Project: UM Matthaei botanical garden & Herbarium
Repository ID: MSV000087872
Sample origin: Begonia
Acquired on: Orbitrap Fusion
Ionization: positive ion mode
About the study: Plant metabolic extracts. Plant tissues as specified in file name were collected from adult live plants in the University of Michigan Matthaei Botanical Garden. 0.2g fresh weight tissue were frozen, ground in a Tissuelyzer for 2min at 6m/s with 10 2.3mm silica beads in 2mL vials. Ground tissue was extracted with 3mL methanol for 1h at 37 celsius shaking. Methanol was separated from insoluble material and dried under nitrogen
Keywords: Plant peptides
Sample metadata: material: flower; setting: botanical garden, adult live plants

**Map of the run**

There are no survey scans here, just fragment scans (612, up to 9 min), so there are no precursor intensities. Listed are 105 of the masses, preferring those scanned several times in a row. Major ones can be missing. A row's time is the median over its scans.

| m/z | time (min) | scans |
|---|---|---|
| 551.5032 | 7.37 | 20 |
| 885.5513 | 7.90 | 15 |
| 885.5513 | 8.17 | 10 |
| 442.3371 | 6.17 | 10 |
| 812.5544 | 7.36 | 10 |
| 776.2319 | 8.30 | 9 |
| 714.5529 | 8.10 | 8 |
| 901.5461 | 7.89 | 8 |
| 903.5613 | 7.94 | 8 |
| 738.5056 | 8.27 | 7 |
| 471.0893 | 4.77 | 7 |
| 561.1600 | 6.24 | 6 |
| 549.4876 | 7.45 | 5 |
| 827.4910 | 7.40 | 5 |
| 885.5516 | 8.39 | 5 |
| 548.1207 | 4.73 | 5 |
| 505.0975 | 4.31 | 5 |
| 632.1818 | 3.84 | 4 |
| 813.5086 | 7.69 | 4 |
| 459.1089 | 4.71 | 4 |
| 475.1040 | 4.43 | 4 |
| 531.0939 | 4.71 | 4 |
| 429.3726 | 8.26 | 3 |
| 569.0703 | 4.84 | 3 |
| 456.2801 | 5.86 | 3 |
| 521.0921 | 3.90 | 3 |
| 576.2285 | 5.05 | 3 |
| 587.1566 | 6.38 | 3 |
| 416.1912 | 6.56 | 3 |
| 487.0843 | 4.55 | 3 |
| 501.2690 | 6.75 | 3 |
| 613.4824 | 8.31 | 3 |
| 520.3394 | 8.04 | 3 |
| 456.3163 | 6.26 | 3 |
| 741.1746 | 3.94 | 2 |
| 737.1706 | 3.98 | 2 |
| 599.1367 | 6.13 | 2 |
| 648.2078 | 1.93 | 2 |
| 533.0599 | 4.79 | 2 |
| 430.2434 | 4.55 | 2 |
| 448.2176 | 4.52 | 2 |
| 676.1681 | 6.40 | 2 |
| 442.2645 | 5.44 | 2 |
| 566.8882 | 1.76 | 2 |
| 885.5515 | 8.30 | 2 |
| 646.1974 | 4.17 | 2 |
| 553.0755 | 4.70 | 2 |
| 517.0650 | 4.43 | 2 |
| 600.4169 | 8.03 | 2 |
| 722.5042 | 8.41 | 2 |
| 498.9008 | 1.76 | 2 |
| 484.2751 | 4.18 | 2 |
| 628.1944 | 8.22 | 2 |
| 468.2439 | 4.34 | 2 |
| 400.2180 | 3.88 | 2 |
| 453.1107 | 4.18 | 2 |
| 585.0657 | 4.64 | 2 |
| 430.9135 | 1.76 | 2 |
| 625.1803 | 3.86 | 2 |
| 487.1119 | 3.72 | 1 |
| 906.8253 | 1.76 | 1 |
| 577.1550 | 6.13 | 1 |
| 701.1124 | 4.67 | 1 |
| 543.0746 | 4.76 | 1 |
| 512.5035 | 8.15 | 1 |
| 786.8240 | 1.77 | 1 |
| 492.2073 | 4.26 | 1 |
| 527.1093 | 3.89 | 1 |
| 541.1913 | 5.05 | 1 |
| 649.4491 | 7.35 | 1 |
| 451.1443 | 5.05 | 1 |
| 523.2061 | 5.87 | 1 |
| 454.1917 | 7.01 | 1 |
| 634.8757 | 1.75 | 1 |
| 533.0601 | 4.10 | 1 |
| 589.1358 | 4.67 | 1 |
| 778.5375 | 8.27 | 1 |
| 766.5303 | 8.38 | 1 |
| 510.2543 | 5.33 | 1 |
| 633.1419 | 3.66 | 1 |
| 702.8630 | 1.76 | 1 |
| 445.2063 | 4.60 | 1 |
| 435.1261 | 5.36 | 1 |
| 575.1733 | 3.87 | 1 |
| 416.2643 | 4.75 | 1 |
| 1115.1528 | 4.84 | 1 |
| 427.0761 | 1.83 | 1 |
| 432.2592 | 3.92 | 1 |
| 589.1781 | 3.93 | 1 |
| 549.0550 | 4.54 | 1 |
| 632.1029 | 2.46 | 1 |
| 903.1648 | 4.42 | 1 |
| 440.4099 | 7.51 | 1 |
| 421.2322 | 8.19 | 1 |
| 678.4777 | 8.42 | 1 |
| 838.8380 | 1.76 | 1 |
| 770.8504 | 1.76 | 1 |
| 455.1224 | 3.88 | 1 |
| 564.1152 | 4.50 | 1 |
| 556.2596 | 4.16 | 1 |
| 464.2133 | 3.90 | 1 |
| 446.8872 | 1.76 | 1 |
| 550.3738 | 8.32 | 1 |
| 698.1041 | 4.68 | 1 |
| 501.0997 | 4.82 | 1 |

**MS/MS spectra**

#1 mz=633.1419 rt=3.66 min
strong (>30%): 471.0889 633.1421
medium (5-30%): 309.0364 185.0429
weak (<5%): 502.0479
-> Likely kaempferol 3,7-di-O-glucoside, O=c1c(OC2OC(CO)C(O)C(O)C2O)c(-c2ccc(O)cc2)oc2cc(OC3OC(CO)C(O)C(O)C3O)cc(O)c12 or a close isomer (C27H30O16, [M+Na]+). Estimated probability 0.76. Class: Flavonoids.
Assigned peaks:
  m/z 185.0429 C6H10NaO5+
  m/z 309.0364 C15H10NaO6+
  m/z 471.0889 C21H20NaO11+
  m/z 633.1421 C27H30NaO16+ precursor
Ranked candidates for C27H30O16 [M+Na]+:
  kaempferol 3,7-di-O-glucoside, O=c1c(OC2OC(CO)C(O)C(O)C2O)c(-c2ccc(O)cc2)oc2cc(OC3OC(CO)C(O)C(O)C3O)cc(O)c12, p=16%
  Cyanidin-3,5-di-O-glucoside, [O-]c1cc(-c2[o+]c3cc(O)cc(OC4OC(CO)C(O)C(O)C4O)c3cc2OC2OC(CO)C(O)C(O)C2O)ccc1O, p=10%
  other, p=74%

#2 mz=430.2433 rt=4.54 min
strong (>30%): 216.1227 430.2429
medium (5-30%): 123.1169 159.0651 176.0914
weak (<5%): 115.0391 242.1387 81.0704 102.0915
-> [M+H]+ of C21H35NO8, probably COC(=O)CCC(=O)OCCN1C(C)(C)CC(OC(=O)CCC(=O)OC)CC1(C)C. Estimated probability 0.77. Class: Carboxylic acids and derivatives.
Assigned peaks:
  m/z 115.0391 C5H7O3+
  m/z 123.1169 C9H15+
  m/z 159.0651 C7H11O4+
  m/z 176.0914 C7H14NO4+
  m/z 216.1227 C10H18NO4+
  m/z 430.2429 C21H36NO8+ precursor
Ranked candidates for C21H35NO8 [M+H]+:
  COC(=O)CCC(=O)OCCN1C(C)(C)CC(OC(=O)CCC(=O)OC)CC1(C)C, p=77%
  other, p=23%

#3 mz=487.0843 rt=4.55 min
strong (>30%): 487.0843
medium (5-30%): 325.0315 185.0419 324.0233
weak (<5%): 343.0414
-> Tentatively Hyperoside, O=c1c(OC2OC(CO)C(O)C(O)C2O)c(-c2ccc(O)c(O)c2)oc2cc(O)cc(O)c12 or a related isomer (C21H20O12, [M+Na]+). Estimated probability 0.65. Class: Flavonoids.
Assigned peaks:
  m/z 185.0419 C6H10NaO5+
  m/z 324.0233 C15H9NaO7+•
  m/z 325.0315 C15H10NaO7+
  m/z 487.0843 C21H20NaO12+ precursor

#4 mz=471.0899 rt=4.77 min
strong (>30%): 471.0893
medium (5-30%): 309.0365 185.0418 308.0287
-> Likely Kaempferol-3-O-glucoside, O=c1c(OC2OC(CO)C(O)C(O)C2O)c(-c2ccc(O)cc2)oc2cc(O)cc(O)c12 or a close isomer (C21H20O11, [M+Na]+). Estimated probability 0.82. Class: Flavonoids.
Assigned peaks:
  m/z 185.0418 C6H10NaO5+
  m/z 308.0287 C15H9NaO6+•
  m/z 309.0365 C15H10NaO6+
  m/z 471.0893 C21H20NaO11+ precursor

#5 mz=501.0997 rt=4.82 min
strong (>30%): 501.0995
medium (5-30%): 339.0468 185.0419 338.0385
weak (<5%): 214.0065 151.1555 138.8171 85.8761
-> Tentatively Isorhamnetin-3-O-glucoside, COc1cc(-c2oc3cc(O)cc(O)c3c(=O)c2OC2OC(CO)C(O)C(O)C2O)ccc1O or a related isomer (C22H22O12, [M+Na]+). Estimated probability 0.64. Class: Flavonoids.
Assigned peaks:
  m/z 185.0419 C6H10NaO5+
  m/z 338.0385 C16H11NaO7+•
  m/z 339.0468 C16H12NaO7+
  m/z 501.0995 C22H22NaO12+ precursor

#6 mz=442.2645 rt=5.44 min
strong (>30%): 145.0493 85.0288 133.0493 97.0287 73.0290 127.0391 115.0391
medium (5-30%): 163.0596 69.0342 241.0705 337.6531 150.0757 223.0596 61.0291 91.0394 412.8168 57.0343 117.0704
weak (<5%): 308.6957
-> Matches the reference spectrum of 2-octoxy-6-[[(2S,3R,4S,5R)-3,4,5-trihydroxyoxan-2-yl]oxymethyl]oxane-3,4,5-triol. Formula C19H36O10, ion [M+NH4]+, structure CCCCCCCCOC1OC(COC2OCC(O)C(O)C2O)C(O)C(O)C1O. A positional isomer or stereoisomer could give the same spectrum. Class: Lipids and lipid-like molecules / Fatty Acyls.
Assigned peaks:
  m/z 57.0343 C3H5O+
  m/z 61.0291 C2H5O2+
  m/z 69.0342 C4H5O+
  m/z 73.0290 C3H5O2+
  m/z 85.0288 C4H5O2+
  m/z 91.0394 C3H7O3+
  m/z 97.0287 C5H5O2+
  m/z 115.0391 C5H7O3+
  m/z 127.0391 C6H7O3+
  m/z 133.0493 C5H9O4+
  m/z 145.0493 C6H9O4+
  m/z 150.0757 C5H12NO4+
  m/z 163.0596 C6H11O5+
  m/z 223.0596 C11H11O5+
  m/z 241.0705 C11H13O6+

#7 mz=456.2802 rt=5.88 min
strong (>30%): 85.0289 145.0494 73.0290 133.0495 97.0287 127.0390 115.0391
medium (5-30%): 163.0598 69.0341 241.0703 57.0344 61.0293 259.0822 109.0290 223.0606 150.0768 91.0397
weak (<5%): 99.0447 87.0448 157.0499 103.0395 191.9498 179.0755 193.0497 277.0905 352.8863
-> Tentatively CCCCCCCCOC1OC(COC2OC(C)C(O)C(O)C2O)C(O)C(O)C1O or a related isomer (C20H38O10, [M+NH4]+). Estimated probability 0.52. Class: Fatty Acyls.
Assigned peaks:
  m/z 57.0344 C3H5O+
  m/z 61.0293 C2H5O2+
  m/z 69.0341 C4H5O+
  m/z 73.0290 C3H5O2+
  m/z 85.0289 C4H5O2+
  m/z 91.0397 C3H7O3+
  m/z 97.0287 C5H5O2+
  m/z 99.0447 C5H7O2+
  m/z 109.0290 C6H5O2+
  m/z 115.0391 C5H7O3+
  m/z 127.0390 C6H7O3+
  m/z 133.0495 C5H9O4+
  m/z 145.0494 C6H9O4+
  m/z 150.0768 C5H12NO4+
  m/z 163.0598 C6H11O5+
  m/z 223.0606 C11H11O5+
  m/z 241.0703 C11H13O6+

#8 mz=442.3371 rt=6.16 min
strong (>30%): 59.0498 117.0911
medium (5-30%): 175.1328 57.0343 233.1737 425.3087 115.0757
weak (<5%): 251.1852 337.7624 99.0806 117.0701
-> [M+NH4]+ of C21H44O8, probably PPG (7), CC(O)COC(C)COC(C)COC(C)COC(C)COC(C)COC(C)CO. Estimated probability 0.86. Class: Organooxygen compounds.
Assigned peaks:
  m/z 57.0343 C3H5O+
  m/z 59.0498 C3H7O+
  m/z 115.0757 C6H11O2+
  m/z 117.0911 C6H13O2+
  m/z 175.1328 C9H19O3+
Ranked candidates for C21H44O8 [M+NH4]+:
  PPG (7), CC(O)COC(C)COC(C)COC(C)COC(C)COC(C)COC(C)CO, p=86%
  CC(O)COCC(C)OCC(C)OCC(C)OCC(C)OCC(C)OCC(C)O, p=3%
  other, p=11%

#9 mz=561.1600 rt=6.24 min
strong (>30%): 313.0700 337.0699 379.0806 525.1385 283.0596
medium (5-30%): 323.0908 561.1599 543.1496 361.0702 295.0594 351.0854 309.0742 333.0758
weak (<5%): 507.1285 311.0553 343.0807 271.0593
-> C27H29O13+; most likely C27H28O13 as [M+H]+. No structure assigned. Estimated probability 0.97. Class: Flavonoids.
Assigned peaks:
  m/z 283.0596 C16H11O5+
  m/z 295.0594 C17H11O5+
  m/z 313.0700 C17H13O6+
  m/z 323.0908 C19H15O5+
  m/z 333.0758 C20H13O5+
  m/z 337.0699 C19H13O6+
  m/z 351.0854 C20H15O6+
  m/z 379.0806 C21H15O7+
  m/z 507.1285 C27H23O10+
  m/z 525.1385 C27H25O11+
  m/z 543.1496 C27H27O12+
  m/z 561.1599 C27H29O13+ precursor

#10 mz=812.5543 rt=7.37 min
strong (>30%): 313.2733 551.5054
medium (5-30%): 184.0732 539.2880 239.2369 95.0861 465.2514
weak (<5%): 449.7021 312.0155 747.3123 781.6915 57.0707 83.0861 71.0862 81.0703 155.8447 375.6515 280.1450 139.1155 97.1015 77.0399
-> Level 3: SQDG 16:0_16:0 | C41H78O12S | [M+NH4]+. The spectrum gives chain length, not branching or attachment site.
Assigned peaks:
  m/z 57.0707 C4H9+
  m/z 71.0862 C5H11+
  m/z 81.0703 C6H9+
  m/z 83.0861 C6H11+
  m/z 95.0861 C7H11+
  m/z 239.2369 C16H31O+
  m/z 313.2733 C19H37O3+
  m/z 465.2514 C22H41O8S+
  m/z 539.2880 C25H47O10S+
  m/z 551.5054 C35H67O4+

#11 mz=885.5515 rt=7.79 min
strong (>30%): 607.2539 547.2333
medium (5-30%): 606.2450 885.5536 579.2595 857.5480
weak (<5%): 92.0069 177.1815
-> Tentatively Pheophytin-b, C=Cc1c(C)c2cc3nc(c4c5[nH]c(cc6nc(cc1[nH]2)C(C=O)=C6CC)c(C)c5C(=O)C4C(=O)OC)C(CCC(=O)OCC=C(C)CCCC(C)CCCC(C)CCCC(C)C)C3C or a related isomer (C55H72N4O6, [M+H]+). Estimated probability 0.67. Class: Tetrapyrroles and derivatives.
Assigned peaks:
  m/z 547.2333 C33H31N4O4+
  m/z 579.2595 C34H35N4O5+
  m/z 606.2450 C35H34N4O6+•
  m/z 607.2539 C35H35N4O6+
  m/z 885.5536 C55H73N4O6+ precursor

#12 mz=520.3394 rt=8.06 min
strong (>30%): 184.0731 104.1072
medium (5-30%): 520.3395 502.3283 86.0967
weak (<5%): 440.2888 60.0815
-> Lipid: LPC 18:2 (C26H50NO7P, [M+H]+). The chain is known only by its carbons and double bonds.
Assigned peaks:
  m/z 86.0967 C5H12N+
  m/z 104.1072 C5H14NO+
  m/z 184.0731 C5H15NO4P+
  m/z 502.3283 C26H49NO6P+
  m/z 520.3395 C26H51NO7P+ precursor

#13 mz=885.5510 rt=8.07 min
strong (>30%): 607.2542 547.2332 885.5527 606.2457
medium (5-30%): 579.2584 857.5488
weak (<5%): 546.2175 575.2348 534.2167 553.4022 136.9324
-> Tentatively Pheophytin-b, C=Cc1c(C)c2cc3nc(c4c5[nH]c(cc6nc(cc1[nH]2)C(C=O)=C6CC)c(C)c5C(=O)C4C(=O)OC)C(CCC(=O)OCC=C(C)CCCC(C)CCCC(C)CCCC(C)C)C3C or a related isomer (C55H72N4O6, [M+H]+). Estimated probability 0.67. Class: Tetrapyrroles and derivatives.
Assigned peaks:
  m/z 547.2332 C33H31N4O4+
  m/z 579.2584 C34H35N4O5+
  m/z 606.2457 C35H34N4O6+•
  m/z 607.2542 C35H35N4O6+
  m/z 885.5527 C55H73N4O6+ precursor

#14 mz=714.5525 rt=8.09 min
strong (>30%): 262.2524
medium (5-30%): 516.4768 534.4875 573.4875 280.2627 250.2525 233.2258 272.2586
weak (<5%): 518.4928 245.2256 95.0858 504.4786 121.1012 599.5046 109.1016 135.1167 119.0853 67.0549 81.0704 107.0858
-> A weak lead: HexCer 34:2;O3, C40H75NO9, [M+H]+. Estimated probability 0.63.
Assigned peaks:
  m/z 233.2258 C17H29+
  m/z 245.2256 C18H29+
  m/z 250.2525 C17H32N+
  m/z 262.2524 C18H32N+
  m/z 272.2586 C16H34NO2+
  m/z 280.2627 C18H34NO+
  m/z 516.4768 C34H62NO2+
  m/z 518.4928 C34H64NO2+
  m/z 534.4875 C34H64NO3+
  m/z 573.4875 C37H65O4+

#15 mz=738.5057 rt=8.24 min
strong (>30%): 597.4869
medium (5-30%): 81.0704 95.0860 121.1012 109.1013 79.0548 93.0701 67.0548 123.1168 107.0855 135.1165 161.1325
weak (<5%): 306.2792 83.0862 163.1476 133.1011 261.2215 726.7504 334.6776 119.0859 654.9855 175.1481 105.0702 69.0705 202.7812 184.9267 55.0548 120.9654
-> PE 36:5, C41H72NO8P, [M+H]+; phosphatidylethanolamine by its class-specific fragments. Sum composition; the individual chains are not resolved.
Assigned peaks:
  m/z 67.0548 C5H7+
  m/z 79.0548 C6H7+
  m/z 81.0704 C6H9+
  m/z 93.0701 C7H9+
  m/z 95.0860 C7H11+
  m/z 107.0855 C8H11+
  m/z 109.1013 C8H13+
  m/z 121.1012 C9H13+
  m/z 123.1168 C9H15+
  m/z 135.1165 C10H15+
  m/z 161.1325 C12H17+
  m/z 306.2792 C20H36NO+

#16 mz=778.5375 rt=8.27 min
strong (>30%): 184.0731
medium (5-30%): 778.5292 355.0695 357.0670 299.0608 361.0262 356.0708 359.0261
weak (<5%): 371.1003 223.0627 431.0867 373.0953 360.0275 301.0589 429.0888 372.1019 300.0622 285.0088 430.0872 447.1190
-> Fragments are those of a phosphatidylcholine. Mass fits PC 36:6, C44H76NO8P, as [M+H]+. Sum composition; the individual chains are not resolved.
Assigned peaks:
  m/z 184.0731 C5H15NO4P+

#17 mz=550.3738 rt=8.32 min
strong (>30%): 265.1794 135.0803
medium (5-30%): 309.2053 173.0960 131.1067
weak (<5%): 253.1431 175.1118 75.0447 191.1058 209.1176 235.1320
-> Tentatively CCCCOCCOCC(O)COc1ccc(C(C)(C)c2ccc(OCC(O)COCCCC)cc2)cc1 (C31H48O7, [M+NH4]+). Estimated probability 0.65. Class: Benzene and substituted derivatives.
Assigned peaks:
  m/z 131.1067 C7H15O2+
  m/z 135.0803 C9H11O+
  m/z 173.0960 C12H13O+
  m/z 253.1431 C14H21O4+
  m/z 265.1794 C16H25O3+
  m/z 309.2053 C18H29O4+
Ranked candidates for C31H48O7 [M+NH4]+:
  CCCCOCCOCC(O)COc1ccc(C(C)(C)c2ccc(OCC(O)COCCCC)cc2)cc1, p=65%
  CC(C)COCCOCC(O)COc1ccc(C(C)(C)c2ccc(OCC(O)COCC(C)C)cc2)cc1 (in silico), p=3%
  other, p=32%

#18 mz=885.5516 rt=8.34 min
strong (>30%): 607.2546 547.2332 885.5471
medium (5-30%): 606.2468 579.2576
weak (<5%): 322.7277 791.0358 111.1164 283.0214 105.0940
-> Tentatively Pheophytin-b, C=Cc1c(C)c2cc3nc(c4c5[nH]c(cc6nc(cc1[nH]2)C(C=O)=C6CC)c(C)c5C(=O)C4C(=O)OC)C(CCC(=O)OCC=C(C)CCCC(C)CCCC(C)CCCC(C)C)C3C or a related isomer (C55H72N4O6, [M+H]+). Estimated probability 0.66. Class: Tetrapyrroles and derivatives.
Assigned peaks:
  m/z 547.2332 C33H31N4O4+
  m/z 606.2468 C35H34N4O6+•
  m/z 607.2546 C35H35N4O6+
  m/z 885.5471 C55H73N4O6+ precursor

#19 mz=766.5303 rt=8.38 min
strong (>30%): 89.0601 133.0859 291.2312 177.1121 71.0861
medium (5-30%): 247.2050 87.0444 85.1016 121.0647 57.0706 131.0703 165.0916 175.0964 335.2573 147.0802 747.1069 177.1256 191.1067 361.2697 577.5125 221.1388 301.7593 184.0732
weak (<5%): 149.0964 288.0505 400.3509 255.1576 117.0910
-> Tentatively CCCCCCCCCc1ccc(OCCOCCOCCOCCOCCOCCOCCOCCOCCOCCOCCOCCO)cc1 or a related isomer (C39H72O13, [M+NH4]+). Estimated probability 0.52.
Assigned peaks:
  m/z 57.0706 C4H9+
  m/z 71.0861 C5H11+
  m/z 85.1016 C6H13+
  m/z 87.0444 C4H7O2+
  m/z 89.0601 C4H9O2+
  m/z 117.0910 C6H13O2+
  m/z 121.0647 C8H9O+
  m/z 131.0703 C6H11O3+
  m/z 133.0859 C6H13O3+
  m/z 147.0802 C10H11O+
  m/z 149.0964 C10H13O+
  m/z 165.0916 C10H13O2+
  m/z 175.0964 C8H15O4+
  m/z 177.1121 C8H17O4+
  m/z 191.1067 C12H15O2+
  m/z 221.1388 C10H21O5+
  m/z 247.2050 C17H27O+
  m/z 288.0505 C14H10NO6+
  m/z 291.2312 C19H31O2+
  m/z 335.2573 C21H35O3+
Ranked candidates for C39H72O13 [M+NH4]+:
  CCCCCCCCCc1ccc(OCCOCCOCCOCCOCCOCCOCCOCCOCCOCCOCCOCCO)cc1, p=33%
  CCCCCCC(C)(C)c1ccc(OCCOCCOCCOCCOCCOCCOCCOCCOCCOCCOCCOCCO)cc1, p=4%
  other, p=63%

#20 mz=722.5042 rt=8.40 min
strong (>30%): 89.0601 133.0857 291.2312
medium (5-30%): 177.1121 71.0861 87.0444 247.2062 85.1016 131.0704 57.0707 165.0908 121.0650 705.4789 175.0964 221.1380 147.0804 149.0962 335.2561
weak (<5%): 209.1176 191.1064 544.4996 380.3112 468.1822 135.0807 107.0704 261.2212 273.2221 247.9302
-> Tentatively CCCCCCCCCc1ccc(OCCOCCOCCOCCOCCOCCOCCOCCOCCOCCOCCO)cc1 or a related isomer (C37H68O12, [M+NH4]+). Estimated probability 0.52. Class: Phenol ethers.
Assigned peaks:
  m/z 57.0707 C4H9+
  m/z 71.0861 C5H11+
  m/z 85.1016 C6H13+
  m/z 87.0444 C4H7O2+
  m/z 89.0601 C4H9O2+
  m/z 121.0650 C8H9O+
  m/z 131.0704 C6H11O3+
  m/z 133.0857 C6H13O3+
  m/z 147.0804 C10H11O+
  m/z 149.0962 C10H13O+
  m/z 165.0908 C10H13O2+
  m/z 175.0964 C8H15O4+
  m/z 177.1121 C8H17O4+
  m/z 209.1176 C12H17O3+
  m/z 221.1380 C10H21O5+
  m/z 247.2062 C17H27O+
  m/z 291.2312 C19H31O2+
  m/z 705.4789 C37H69O12+
Ranked candidates for C37H68O12 [M+NH4]+:
  CCCCCCCCCc1ccc(OCCOCCOCCOCCOCCOCCOCCOCCOCCOCCOCCO)cc1, p=37%
  CCCCCCC(C)(C)c1ccc(OCCOCCOCCOCCOCCOCCOCCOCCOCCOCCOCCO)cc1, p=11%
  CCC(C)CCC(CC)c1ccc(OCCOCCOCCOCCOCCOCCOCCOCCOCCOCCOCCO)cc1, p=6%
  other, p=46%

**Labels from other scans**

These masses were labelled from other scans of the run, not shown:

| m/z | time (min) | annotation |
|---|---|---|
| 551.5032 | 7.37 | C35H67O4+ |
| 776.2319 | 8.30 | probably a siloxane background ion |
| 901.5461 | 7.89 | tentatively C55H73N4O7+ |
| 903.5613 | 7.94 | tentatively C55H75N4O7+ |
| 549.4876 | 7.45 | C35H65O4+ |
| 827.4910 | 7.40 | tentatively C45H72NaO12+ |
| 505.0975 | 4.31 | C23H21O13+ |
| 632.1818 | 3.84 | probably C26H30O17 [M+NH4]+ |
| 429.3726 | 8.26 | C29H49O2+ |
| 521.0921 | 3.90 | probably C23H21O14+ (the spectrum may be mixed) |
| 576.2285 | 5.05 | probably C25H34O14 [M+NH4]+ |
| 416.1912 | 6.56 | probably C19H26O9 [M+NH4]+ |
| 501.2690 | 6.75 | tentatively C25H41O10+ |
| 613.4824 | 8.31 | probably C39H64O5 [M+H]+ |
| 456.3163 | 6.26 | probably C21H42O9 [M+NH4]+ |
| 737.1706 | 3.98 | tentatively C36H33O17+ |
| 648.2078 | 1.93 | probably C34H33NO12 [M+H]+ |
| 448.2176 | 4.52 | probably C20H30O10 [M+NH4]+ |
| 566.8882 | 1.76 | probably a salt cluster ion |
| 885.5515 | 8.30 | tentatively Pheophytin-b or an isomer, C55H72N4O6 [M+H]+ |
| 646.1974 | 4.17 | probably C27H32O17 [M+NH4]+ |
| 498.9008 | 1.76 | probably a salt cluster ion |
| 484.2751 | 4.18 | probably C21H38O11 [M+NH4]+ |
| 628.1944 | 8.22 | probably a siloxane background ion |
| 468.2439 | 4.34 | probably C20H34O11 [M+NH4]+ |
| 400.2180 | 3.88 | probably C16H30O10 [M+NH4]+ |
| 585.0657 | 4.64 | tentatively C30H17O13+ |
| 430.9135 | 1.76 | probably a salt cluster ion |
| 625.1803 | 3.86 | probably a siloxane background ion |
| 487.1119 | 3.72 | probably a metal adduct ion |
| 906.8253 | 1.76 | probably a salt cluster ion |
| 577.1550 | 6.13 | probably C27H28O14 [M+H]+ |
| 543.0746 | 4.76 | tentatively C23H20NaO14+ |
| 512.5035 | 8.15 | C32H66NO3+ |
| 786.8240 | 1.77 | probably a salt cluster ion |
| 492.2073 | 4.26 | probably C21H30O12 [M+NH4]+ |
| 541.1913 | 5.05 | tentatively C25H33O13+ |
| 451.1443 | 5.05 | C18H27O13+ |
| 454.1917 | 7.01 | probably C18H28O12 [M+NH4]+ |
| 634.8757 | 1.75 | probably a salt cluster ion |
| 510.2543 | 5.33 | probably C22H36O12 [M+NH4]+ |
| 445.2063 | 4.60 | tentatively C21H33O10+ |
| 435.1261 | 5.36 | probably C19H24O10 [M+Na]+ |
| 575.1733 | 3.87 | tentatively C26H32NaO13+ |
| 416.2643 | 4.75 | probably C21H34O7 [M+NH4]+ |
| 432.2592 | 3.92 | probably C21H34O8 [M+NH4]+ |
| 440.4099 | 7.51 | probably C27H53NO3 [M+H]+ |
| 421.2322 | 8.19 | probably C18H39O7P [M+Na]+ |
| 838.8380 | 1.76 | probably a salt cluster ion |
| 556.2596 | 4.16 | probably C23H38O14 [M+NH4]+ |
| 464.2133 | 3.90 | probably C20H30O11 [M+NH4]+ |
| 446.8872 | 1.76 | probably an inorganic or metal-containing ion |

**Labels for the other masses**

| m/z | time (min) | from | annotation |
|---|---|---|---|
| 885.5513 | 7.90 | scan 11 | tentatively Pheophytin-b or an isomer, C55H72N4O6 [M+H]+ |
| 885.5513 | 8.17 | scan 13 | tentatively Pheophytin-b or an isomer, C55H72N4O6 [M+H]+ |
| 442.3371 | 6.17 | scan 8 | likely PPG (7), C21H44O8 [M+NH4]+, usually a lab contaminant |
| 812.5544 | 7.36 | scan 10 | SQDG 16:0_16:0, C41H78O12S [M+NH4]+ |
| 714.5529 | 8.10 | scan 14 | tentatively HexCer 34:2;O3, C40H75NO9 [M+H]+ |
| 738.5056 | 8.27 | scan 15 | PE 36:5, C41H72NO8P [M+H]+ |
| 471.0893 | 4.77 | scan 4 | likely Kaempferol-3-O-glucoside or an isomer, C21H20O11 [M+Na]+ |
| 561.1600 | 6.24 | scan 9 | probably C27H28O13 [M+H]+ |
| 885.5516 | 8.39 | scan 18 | tentatively Pheophytin-b or an isomer, C55H72N4O6 [M+H]+ |
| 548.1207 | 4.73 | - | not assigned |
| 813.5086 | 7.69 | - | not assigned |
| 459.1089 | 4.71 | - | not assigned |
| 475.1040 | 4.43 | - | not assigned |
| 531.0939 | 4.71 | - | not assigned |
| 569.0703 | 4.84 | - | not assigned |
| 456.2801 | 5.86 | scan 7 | tentatively CCCCCCCCOC1OC(COC2OC(C)C(O)C(O)C2O)C(O)C(O)C1O or an isomer, C20H38O10 [M+NH4]+ |
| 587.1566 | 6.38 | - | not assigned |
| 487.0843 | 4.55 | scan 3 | tentatively Hyperoside or an isomer, C21H20O12 [M+Na]+ |
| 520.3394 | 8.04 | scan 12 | LPC 18:2, C26H50NO7P [M+H]+ |
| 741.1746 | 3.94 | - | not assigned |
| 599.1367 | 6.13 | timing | probably [M+Na]+ of the molecule that gives 577.1550 (C27H28O14) |
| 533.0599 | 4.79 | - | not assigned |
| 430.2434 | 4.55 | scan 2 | likely COC(=O)CCC(=O)OCCN1C(C)(C)CC(OC(=O)CCC(=O)OC)CC1(C)C, C21H35NO8 [M+H]+, usually a lab contaminant |
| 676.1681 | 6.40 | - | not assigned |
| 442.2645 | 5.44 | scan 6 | putatively 2-octoxy-6-[[(2S,3R,4S,5R)-3,4,5-trihydroxyoxan-2-yl]oxymethyl]oxane-3,4,5-triol or an isomer, C19H36O10 [M+NH4]+ |
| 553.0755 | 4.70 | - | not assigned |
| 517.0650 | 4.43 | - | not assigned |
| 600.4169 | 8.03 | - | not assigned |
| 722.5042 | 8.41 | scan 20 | tentatively CCCCCCCCCc1ccc(OCCOCCOCCOCCOCCOCCOCCOCCOCCOCCOCCO)cc1 or an isomer, C37H68O12 [M+NH4]+, usually a lab contaminant |
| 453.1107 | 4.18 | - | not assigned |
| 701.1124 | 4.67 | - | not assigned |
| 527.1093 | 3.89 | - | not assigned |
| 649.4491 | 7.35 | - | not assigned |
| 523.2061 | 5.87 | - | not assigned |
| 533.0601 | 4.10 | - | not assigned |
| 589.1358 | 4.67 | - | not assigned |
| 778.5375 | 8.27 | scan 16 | PC 36:6, C44H76NO8P [M+H]+ |
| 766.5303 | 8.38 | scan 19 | tentatively CCCCCCCCCc1ccc(OCCOCCOCCOCCOCCOCCOCCOCCOCCOCCOCCOCCO)cc1 or an isomer, C39H72O13 [M+NH4]+, usually a lab contaminant |
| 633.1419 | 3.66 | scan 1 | likely kaempferol 3,7-di-O-glucoside or an isomer, C27H30O16 [M+Na]+ |
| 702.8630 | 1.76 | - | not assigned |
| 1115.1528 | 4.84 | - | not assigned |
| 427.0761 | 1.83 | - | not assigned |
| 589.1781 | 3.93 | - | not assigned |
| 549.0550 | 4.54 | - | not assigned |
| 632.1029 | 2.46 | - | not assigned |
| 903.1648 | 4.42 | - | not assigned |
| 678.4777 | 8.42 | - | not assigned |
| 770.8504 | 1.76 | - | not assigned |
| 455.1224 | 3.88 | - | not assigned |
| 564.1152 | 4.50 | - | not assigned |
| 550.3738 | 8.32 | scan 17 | tentatively CCCCOCCOCC(O)COc1ccc(C(C)(C)c2ccc(OCC(O)COCCCC)cc2)cc1, C31H48O7 [M+NH4]+, usually a lab contaminant |
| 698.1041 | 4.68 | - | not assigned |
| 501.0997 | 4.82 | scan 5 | tentatively Isorhamnetin-3-O-glucoside or an isomer, C22H22O12 [M+Na]+ |

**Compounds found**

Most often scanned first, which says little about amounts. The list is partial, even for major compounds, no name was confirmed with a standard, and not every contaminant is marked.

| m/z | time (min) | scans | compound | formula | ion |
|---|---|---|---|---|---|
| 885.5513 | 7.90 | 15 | tentatively Pheophytin-b or an isomer | C55H72N4O6 | [M+H]+ |
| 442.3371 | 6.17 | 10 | likely PPG (7), usually a lab contaminant | C21H44O8 | [M+NH4]+ |
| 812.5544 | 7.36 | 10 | SQDG 16:0_16:0 | C41H78O12S | [M+NH4]+ |
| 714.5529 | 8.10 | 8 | tentatively HexCer 34:2;O3 | C40H75NO9 | [M+H]+ |
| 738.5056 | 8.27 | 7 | PE 36:5 | C41H72NO8P | [M+H]+ |
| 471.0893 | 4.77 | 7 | likely Kaempferol-3-O-glucoside or an isomer | C21H20O11 | [M+Na]+ |
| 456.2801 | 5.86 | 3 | tentatively CCCCCCCCOC1OC(COC2OC(C)C(O)C(O)C2O)C(O)C(O)C1O or an isomer | C20H38O10 | [M+NH4]+ |
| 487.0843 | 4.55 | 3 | tentatively Hyperoside or an isomer | C21H20O12 | [M+Na]+ |
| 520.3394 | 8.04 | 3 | LPC 18:2 | C26H50NO7P | [M+H]+ |
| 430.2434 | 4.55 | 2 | likely COC(=O)CCC(=O)OCCN1C(C)(C)CC(OC(=O)CCC(=O)OC)CC1(C)C, usually a lab contaminant | C21H35NO8 | [M+H]+ |
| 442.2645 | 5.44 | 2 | putatively 2-octoxy-6-[[(2S,3R,4S,5R)-3,4,5-trihydroxyoxan-2-yl]oxymethyl]oxane-3,4,5-triol or an isomer | C19H36O10 | [M+NH4]+ |
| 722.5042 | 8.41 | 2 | tentatively CCCCCCCCCc1ccc(OCCOCCOCCOCCOCCOCCOCCOCCOCCOCCOCCO)cc1 or an isomer, usually a lab contaminant | C37H68O12 | [M+NH4]+ |
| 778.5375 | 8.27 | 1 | PC 36:6 | C44H76NO8P | [M+H]+ |
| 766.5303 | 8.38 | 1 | tentatively CCCCCCCCCc1ccc(OCCOCCOCCOCCOCCOCCOCCOCCOCCOCCOCCOCCO)cc1 or an isomer, usually a lab contaminant | C39H72O13 | [M+NH4]+ |
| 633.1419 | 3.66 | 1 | likely kaempferol 3,7-di-O-glucoside or an isomer | C27H30O16 | [M+Na]+ |
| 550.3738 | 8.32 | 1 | tentatively CCCCOCCOCC(O)COc1ccc(C(C)(C)c2ccc(OCC(O)COCCCC)cc2)cc1, usually a lab contaminant | C31H48O7 | [M+NH4]+ |
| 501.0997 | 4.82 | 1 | tentatively Isorhamnetin-3-O-glucoside or an isomer | C22H22O12 | [M+Na]+ |